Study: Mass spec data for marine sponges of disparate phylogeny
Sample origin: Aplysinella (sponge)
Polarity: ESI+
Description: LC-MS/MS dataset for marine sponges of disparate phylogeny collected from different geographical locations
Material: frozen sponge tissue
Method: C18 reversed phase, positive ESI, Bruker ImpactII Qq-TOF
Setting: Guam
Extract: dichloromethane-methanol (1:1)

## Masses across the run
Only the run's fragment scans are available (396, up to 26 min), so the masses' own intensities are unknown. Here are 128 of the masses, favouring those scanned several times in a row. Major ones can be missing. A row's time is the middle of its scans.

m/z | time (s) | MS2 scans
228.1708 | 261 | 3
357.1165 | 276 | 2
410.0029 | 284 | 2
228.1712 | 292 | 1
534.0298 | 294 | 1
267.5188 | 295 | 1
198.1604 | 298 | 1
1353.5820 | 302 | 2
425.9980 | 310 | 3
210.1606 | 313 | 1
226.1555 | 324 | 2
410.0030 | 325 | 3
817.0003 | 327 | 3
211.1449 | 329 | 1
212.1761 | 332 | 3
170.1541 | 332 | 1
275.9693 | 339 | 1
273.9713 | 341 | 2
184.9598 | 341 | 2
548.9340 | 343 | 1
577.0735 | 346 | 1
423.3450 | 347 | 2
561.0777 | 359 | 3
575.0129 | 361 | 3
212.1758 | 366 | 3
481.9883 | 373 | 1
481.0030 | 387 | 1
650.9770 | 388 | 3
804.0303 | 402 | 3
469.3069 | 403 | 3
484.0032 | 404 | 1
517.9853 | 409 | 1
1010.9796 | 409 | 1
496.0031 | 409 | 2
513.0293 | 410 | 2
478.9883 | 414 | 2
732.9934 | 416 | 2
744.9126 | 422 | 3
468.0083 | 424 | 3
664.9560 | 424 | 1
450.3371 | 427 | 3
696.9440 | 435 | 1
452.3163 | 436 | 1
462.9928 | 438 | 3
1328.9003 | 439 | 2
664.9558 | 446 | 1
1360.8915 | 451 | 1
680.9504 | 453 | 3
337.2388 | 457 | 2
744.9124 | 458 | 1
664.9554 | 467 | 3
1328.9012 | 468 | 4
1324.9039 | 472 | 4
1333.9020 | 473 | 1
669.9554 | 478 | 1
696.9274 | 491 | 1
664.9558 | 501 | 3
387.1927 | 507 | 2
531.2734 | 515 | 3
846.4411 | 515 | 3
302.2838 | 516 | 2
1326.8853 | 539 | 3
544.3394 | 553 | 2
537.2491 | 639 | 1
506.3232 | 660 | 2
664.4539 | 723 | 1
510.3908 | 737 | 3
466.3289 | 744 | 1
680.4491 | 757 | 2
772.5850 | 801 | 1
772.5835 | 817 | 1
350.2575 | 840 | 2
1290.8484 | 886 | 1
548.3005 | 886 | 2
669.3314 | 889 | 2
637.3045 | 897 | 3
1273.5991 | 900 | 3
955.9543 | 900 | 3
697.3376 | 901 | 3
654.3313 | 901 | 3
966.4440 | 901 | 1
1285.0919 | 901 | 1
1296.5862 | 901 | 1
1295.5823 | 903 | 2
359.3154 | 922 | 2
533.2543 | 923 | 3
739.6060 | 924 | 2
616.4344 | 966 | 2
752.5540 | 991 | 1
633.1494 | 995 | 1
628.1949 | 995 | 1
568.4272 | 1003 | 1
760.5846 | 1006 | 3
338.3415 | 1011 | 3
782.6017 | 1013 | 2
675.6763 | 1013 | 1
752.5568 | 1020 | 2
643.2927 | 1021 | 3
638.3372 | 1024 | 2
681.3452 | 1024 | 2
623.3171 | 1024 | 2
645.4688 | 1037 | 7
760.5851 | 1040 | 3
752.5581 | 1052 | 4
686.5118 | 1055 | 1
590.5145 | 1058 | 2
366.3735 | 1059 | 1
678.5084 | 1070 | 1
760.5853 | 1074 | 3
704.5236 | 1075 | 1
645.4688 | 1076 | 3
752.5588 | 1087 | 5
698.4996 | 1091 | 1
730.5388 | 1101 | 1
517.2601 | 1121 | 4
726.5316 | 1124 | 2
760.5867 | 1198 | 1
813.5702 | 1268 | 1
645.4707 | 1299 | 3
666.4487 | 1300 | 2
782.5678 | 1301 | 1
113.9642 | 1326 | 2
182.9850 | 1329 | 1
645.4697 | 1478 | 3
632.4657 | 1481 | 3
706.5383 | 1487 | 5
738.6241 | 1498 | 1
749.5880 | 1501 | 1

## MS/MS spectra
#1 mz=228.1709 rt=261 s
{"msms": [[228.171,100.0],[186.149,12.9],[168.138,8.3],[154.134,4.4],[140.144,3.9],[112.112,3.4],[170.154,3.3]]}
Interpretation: Likely formula C11H21N3O2 ([M+H]+, ion C11H22N3O2+).
Peak assignments:
  m/z 228.171 precursor
  m/z 186.149 C10H20NO2+ loss of CH2N2
  m/z 170.154 C10H20NO+ loss of CH2N2O
  m/z 168.138 C10H18NO+ loss of CH4N2O
  m/z 154.134 C8H16N3+ loss of C3H6O2
  m/z 140.144 C9H18N+ loss of C2H4N2O2
  m/z 112.112 C7H14N+

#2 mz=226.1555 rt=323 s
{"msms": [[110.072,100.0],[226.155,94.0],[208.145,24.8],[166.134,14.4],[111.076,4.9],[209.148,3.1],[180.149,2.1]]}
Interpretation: Likely formula C11H19N3O2 ([M+H]+, ion C11H20N3O2+).
Peak assignments:
  m/z 226.155 precursor
  m/z 208.145 C11H18N3O+ loss of H2O
  m/z 166.134 C9H16N3+ loss of C2H4O2
  m/z 110.072 C5H8N3+

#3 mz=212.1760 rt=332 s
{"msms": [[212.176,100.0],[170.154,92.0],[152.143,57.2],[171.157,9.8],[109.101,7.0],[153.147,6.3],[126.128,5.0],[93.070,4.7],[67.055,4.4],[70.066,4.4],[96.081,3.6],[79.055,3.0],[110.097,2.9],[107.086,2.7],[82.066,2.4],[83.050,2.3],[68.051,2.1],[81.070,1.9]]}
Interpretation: Likely formula C11H21N3O ([M+H]+, ion C11H22N3O+).
Structure candidates for C11H21N3O [M+H]+, most likely first:
  0.41 6-epi-monanchorin, CCCCCC1OC2CCC1NC(=N)N2
  0.13 5-pentyl-9-oxa-2,4-diazabicyclo[4.2.1]non-2-en-3-amine, CCCCCC1N=C(N)NC2CCC1O2
  0.46 not listed
Peak assignments:
  m/z 212.176 precursor
  m/z 170.154 C10H20NO+ loss of CH2N2
  m/z 152.143 C10H18N+ loss of CH4N2O
  m/z 126.128 C8H16N+ loss of C3H6N2O
  m/z 109.101 C8H13+
  m/z 93.070 C7H9+
  m/z 70.066 C4H8N+
  m/z 67.055 C5H7+

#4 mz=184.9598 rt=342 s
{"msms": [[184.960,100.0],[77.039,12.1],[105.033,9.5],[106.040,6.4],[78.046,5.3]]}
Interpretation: Likely formula C7H5BrO ([M+H]+, ion C7H6BrO+).
Structure candidates for C7H5BrO [M+H]+, most likely first:
  0.21 2-bromocyclohepta-2,4,6-trien-1-one, O=c1cccccc1Br
  0.07 3-bromocyclohepta-2,4,6-trien-1-one, O=c1ccccc(Br)c1
  0.72 not listed
Peak assignments:
  m/z 184.960 precursor
  m/z 105.033 C7H5O+ loss of HBr
  m/z 77.039 C6H5+

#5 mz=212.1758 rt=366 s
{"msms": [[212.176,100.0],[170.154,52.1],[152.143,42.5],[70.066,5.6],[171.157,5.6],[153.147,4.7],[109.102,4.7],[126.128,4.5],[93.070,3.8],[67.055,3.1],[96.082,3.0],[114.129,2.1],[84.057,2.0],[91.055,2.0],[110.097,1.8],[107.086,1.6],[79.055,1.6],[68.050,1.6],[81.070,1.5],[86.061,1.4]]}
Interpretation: Likely formula C11H21N3O ([M+H]+, ion C11H22N3O+).
Structure candidates for C11H21N3O [M+H]+, most likely first:
  0.41 6-epi-monanchorin, CCCCCC1OC2CCC1NC(=N)N2
  0.13 5-pentyl-9-oxa-2,4-diazabicyclo[4.2.1]non-2-en-3-amine, CCCCCC1N=C(N)NC2CCC1O2
  0.46 not listed
Peak assignments:
  m/z 212.176 precursor
  m/z 170.154 C10H20NO+ loss of CH2N2
  m/z 152.143 C10H18N+ loss of CH4N2O
  m/z 126.128 C8H16N+ loss of C3H6N2O
  m/z 109.102 C8H13+
  m/z 96.082 C6H10N+
  m/z 93.070 C7H9+
  m/z 70.066 C4H8N+
  m/z 67.055 C5H7+

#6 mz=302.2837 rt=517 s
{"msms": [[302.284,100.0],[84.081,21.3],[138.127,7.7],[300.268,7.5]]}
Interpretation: Likely formula C21H35N ([M+H]+, ion C21H36N+).
Peak assignments:
  m/z 302.284 precursor
  m/z 138.127 C9H16N+
  m/z 84.081 C5H10N+

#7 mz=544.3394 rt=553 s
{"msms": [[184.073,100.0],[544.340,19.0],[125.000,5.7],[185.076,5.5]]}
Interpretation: Tentatively the lipid LPC 20:4 (C28H50NO7P, [M+H]+).
Peak assignments:
  m/z 544.340 precursor
  m/z 184.073 C5H15NO4P+
  m/z 125.000 C2H6O4P+

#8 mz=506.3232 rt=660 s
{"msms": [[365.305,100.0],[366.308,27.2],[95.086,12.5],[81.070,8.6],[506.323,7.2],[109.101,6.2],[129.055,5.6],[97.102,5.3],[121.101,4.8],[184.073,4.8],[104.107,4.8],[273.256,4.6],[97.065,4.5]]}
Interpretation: LPE 20:2, C25H48NO7P, [M+H]+; lysophosphatidylethanolamine by its class-specific fragments. Double-bond position and branching are not determined.
Peak assignments:
  m/z 506.323 precursor
  m/z 365.305 C23H41O3+
  m/z 273.256 C20H33+
  m/z 129.055 C6H9O3+
  m/z 121.101 C9H13+
  m/z 109.101 C8H13+
  m/z 97.102 C7H13+
  m/z 97.065 C6H9O+
  m/z 95.086 C7H11+
  m/z 81.070 C6H9+

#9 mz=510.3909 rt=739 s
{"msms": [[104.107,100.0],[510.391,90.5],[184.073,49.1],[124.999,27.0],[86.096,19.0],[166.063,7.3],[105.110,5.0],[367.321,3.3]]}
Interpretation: C26H56NO6P, seen as [M+H]+: LPC O-18:0.
Peak assignments:
  m/z 510.391 precursor
  m/z 184.073 C5H15NO4P+
  m/z 166.063 C5H13NO3P+
  m/z 124.999 C2H6O4P+
  m/z 104.107 C5H14NO+
  m/z 86.096 C5H12N+

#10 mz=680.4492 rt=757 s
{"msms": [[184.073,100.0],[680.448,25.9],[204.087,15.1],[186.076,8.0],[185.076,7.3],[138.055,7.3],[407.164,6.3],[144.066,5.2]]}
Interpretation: Likely formula C34H66NO10P ([M+H]+, ion C34H67NO10P+).
Peak assignments:
  m/z 680.448 precursor
  m/z 204.087 C8H14NO5+
  m/z 184.073 C5H15NO4P+
  m/z 144.066 C6H10NO3+
  m/z 138.055 C7H8NO2+

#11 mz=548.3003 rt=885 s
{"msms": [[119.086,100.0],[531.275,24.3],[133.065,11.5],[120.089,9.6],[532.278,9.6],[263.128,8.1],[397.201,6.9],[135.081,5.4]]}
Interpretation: Likely formula C33H38O6 ([M+NH4]+, ion C33H42NO6+). A better scan would help confirm this.
Peak assignments:
  m/z 531.275 C33H39O6+ loss of NH3
  m/z 397.201 C24H29O5+
  m/z 263.128 C15H19O4+
  m/z 135.081 C9H11O+
  m/z 133.065 C9H9O+
  m/z 119.086 C9H11+

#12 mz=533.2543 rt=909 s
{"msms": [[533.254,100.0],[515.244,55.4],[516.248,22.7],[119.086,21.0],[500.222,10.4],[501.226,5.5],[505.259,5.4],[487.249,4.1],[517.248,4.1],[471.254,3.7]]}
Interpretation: Likely formula C33H32N4O3 ([M+H]+, ion C33H33N4O3+).
Peak assignments:
  m/z 533.254 precursor
  m/z 515.244 C33H31N4O2+ loss of H2O
  m/z 505.259 C32H33N4O2+ loss of CO
  m/z 501.226 C32H29N4O2+ loss of CH4O
  m/z 487.249 C32H31N4O+ loss of CH2O2
  m/z 471.254 C32H31N4+ loss of CH2O3
  m/z 119.086 C9H11+

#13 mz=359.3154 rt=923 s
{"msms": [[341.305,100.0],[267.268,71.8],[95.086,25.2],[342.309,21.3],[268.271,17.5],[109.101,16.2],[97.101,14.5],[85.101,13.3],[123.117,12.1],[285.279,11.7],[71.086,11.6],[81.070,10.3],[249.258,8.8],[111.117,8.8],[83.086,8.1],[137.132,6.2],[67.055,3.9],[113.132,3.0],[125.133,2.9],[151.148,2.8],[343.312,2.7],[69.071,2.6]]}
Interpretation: Level 3: C21H42O4 | [M+H]+ | MG 18:0 or isomer. Branching and the place of the chain on the backbone are not determined.
Peak assignments:
  m/z 341.305 C21H41O3+ loss of H2O
  m/z 285.279 C18H37O2+ loss of C3H6O2
  m/z 267.268 C18H35O+ loss of C3H8O3
  m/z 249.258 C18H33+
  m/z 151.148 C11H19+
  m/z 137.132 C10H17+
  m/z 125.133 C9H17+
  m/z 123.117 C9H15+
  m/z 111.117 C8H15+
  m/z 109.101 C8H13+
  m/z 97.101 C7H13+
  m/z 95.086 C7H11+
  m/z 85.101 C6H13+
  m/z 83.086 C6H11+
  m/z 81.070 C6H9+
  m/z 71.086 C5H11+
  m/z 69.071 C5H9+
  m/z 67.055 C5H7+

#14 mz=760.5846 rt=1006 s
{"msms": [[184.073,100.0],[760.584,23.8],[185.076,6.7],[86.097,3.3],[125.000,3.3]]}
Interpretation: [M+H]+ of PC 34:1, C42H82NO8P (rule-based lipid annotation). Sum composition; the individual chains are not resolved.
Peak assignments:
  m/z 760.584 precursor
  m/z 184.073 C5H15NO4P+

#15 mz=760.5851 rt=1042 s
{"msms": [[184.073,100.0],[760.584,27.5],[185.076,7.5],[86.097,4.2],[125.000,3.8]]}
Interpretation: Fragments are those of a phosphatidylcholine. Mass fits PC 34:1, C42H82NO8P, as [M+H]+.
Peak assignments:
  m/z 760.584 precursor
  m/z 184.073 C5H15NO4P+
  m/z 86.097 C5H12N+

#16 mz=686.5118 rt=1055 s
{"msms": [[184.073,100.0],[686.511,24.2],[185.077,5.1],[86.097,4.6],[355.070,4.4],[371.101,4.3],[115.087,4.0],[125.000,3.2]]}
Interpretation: ether phosphatidylcholine; PC O-30:3; C38H72NO7P; [M+H]+.
Peak assignments:
  m/z 686.511 precursor
  m/z 184.073 C5H15NO4P+
  m/z 86.097 C5H12N+

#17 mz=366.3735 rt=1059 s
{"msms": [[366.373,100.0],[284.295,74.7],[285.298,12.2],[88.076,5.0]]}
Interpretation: Likely N-cyclohexyloctadecanamide, CCCCCCCCCCCCCCCCCC(=O)NC1CCCCC1 or a close isomer (C24H47NO, [M+H]+). Class: Fatty Acyls.
Peak assignments:
  m/z 366.373 precursor
  m/z 284.295 C18H38NO+ loss of C6H10
  m/z 88.076 C4H10NO+

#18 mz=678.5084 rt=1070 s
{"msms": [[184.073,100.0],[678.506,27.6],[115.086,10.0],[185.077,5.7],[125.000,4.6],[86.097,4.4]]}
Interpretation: Level 3: PC 28:0 | C36H72NO8P | [M+H]+. Sum composition; the individual chains are not resolved.
Peak assignments:
  m/z 678.506 precursor
  m/z 184.073 C5H15NO4P+
  m/z 125.000 C2H6O4P+
  m/z 86.097 C5H12N+

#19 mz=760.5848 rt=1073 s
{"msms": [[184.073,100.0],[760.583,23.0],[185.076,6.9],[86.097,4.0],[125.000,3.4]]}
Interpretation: phosphatidylcholine; PC 34:1; C42H82NO8P; [M+H]+. Sum composition; the individual chains are not resolved.
Peak assignments:
  m/z 760.583 precursor
  m/z 184.073 C5H15NO4P+

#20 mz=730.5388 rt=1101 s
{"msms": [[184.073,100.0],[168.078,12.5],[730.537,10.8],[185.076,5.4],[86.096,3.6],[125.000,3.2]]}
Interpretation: Fragments are those of a phosphatidylcholine. Mass fits PC 32:2, C40H76NO8P, as [M+H]+.
Peak assignments:
  m/z 730.537 precursor
  m/z 184.073 C5H15NO4P+
  m/z 168.078 C5H15NO3P+

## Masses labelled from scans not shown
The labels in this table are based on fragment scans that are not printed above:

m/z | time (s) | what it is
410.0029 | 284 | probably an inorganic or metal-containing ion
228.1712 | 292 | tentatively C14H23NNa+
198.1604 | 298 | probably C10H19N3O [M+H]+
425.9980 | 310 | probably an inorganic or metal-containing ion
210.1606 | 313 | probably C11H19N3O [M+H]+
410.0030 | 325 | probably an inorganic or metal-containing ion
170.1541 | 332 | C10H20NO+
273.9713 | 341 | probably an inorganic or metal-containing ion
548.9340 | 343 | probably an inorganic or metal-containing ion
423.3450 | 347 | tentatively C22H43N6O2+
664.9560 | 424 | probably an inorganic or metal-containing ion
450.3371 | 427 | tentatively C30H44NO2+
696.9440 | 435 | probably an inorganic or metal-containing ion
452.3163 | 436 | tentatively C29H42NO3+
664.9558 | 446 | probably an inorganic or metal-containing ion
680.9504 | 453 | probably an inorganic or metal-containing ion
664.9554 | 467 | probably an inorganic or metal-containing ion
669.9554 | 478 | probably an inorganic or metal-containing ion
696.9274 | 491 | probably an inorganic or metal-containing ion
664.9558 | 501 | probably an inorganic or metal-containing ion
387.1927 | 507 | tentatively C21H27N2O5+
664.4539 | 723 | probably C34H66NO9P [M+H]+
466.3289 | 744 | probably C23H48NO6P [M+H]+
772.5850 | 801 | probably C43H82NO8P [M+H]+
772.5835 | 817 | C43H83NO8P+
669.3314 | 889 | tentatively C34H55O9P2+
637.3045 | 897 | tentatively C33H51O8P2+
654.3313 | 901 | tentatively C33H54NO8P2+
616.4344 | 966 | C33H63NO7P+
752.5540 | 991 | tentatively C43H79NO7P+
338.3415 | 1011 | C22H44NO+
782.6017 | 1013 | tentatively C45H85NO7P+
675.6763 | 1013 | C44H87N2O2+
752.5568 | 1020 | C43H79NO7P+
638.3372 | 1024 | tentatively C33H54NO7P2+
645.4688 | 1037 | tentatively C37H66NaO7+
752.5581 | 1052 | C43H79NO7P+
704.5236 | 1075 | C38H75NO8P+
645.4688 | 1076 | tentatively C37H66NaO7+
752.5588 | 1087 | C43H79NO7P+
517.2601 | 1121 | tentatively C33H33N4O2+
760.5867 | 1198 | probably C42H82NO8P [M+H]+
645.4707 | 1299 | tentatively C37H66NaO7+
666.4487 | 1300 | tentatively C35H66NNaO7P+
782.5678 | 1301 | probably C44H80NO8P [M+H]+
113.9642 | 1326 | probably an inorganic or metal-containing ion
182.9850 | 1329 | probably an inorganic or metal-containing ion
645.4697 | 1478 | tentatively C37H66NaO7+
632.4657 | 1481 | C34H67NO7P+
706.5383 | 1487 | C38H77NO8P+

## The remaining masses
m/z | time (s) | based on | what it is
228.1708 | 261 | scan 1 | probably C11H21N3O2 [M+H]+
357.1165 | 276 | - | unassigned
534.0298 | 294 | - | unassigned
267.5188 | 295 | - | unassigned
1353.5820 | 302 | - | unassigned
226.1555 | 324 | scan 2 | probably C11H19N3O2 [M+H]+
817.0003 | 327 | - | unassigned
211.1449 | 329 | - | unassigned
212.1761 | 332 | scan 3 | probably C11H21N3O [M+H]+
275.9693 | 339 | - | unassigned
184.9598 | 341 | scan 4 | probably C7H5BrO [M+H]+
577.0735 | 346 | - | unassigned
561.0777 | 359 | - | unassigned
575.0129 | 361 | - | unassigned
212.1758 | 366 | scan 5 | probably C11H21N3O [M+H]+
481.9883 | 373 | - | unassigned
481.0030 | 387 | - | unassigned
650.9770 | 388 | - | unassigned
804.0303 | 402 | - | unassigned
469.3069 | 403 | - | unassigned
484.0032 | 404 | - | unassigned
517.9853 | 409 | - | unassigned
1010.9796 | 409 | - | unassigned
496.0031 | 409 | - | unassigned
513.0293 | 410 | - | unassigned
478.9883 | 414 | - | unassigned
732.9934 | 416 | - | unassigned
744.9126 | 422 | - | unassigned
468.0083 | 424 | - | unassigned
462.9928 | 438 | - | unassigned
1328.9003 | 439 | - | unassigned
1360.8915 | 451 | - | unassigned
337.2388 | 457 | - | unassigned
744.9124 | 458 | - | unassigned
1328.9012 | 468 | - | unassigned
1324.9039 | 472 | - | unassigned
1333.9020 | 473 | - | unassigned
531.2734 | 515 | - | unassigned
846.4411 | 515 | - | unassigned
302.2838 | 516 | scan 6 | probably C21H35N [M+H]+
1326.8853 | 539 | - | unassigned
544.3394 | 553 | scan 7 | tentatively LPC 20:4, C28H50NO7P [M+H]+
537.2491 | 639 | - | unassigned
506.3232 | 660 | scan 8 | LPE 20:2, C25H48NO7P [M+H]+
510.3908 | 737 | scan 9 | putatively LPC O-18:0, C26H56NO6P [M+H]+
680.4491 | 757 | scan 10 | probably C34H66NO10P [M+H]+
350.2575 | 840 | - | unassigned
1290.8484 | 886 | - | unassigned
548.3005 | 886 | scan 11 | probably C33H38O6 [M+NH4]+
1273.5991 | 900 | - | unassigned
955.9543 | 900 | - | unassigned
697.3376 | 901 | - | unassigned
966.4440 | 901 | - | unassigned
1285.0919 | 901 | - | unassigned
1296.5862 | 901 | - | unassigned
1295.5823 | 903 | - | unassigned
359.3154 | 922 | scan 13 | tentatively MG 18:0 or an isomer, C21H42O4 [M+H]+
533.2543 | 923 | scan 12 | probably C33H32N4O3 [M+H]+
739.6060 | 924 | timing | probably [2M+Na]+ of the molecule that gives 359.3154 (tentatively MG 18:0 or an isomer)
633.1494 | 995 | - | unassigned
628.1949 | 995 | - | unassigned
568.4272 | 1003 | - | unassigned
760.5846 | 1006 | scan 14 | PC 34:1, C42H82NO8P [M+H]+
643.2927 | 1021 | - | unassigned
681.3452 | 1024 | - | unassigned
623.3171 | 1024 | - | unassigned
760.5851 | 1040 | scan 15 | PC 34:1, C42H82NO8P [M+H]+
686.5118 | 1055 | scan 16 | PC O-30:3, C38H72NO7P [M+H]+
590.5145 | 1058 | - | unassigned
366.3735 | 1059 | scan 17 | likely N-cyclohexyloctadecanamide or an isomer, C24H47NO [M+H]+, usually a lab contaminant
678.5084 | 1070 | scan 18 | PC 28:0, C36H72NO8P [M+H]+
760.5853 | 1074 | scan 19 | PC 34:1, C42H82NO8P [M+H]+
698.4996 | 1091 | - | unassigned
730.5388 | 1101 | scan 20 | PC 32:2, C40H76NO8P [M+H]+
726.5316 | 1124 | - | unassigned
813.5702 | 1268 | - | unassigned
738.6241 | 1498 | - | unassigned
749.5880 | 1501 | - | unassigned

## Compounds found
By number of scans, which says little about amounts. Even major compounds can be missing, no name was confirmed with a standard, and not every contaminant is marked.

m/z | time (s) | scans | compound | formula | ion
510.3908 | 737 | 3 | putatively LPC O-18:0 | C26H56NO6P | [M+H]+
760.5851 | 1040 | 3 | PC 34:1 | C42H82NO8P | [M+H]+
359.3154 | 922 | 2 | tentatively MG 18:0 or an isomer | C21H42O4 | [M+H]+
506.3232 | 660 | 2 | LPE 20:2 | C25H48NO7P | [M+H]+
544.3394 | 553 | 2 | tentatively LPC 20:4 | C28H50NO7P | [M+H]+
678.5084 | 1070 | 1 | PC 28:0 | C36H72NO8P | [M+H]+
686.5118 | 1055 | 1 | PC O-30:3 | C38H72NO7P | [M+H]+
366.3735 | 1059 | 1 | likely N-cyclohexyloctadecanamide or an isomer, usually a lab contaminant | C24H47NO | [M+H]+
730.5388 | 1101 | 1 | PC 32:2 | C40H76NO8P | [M+H]+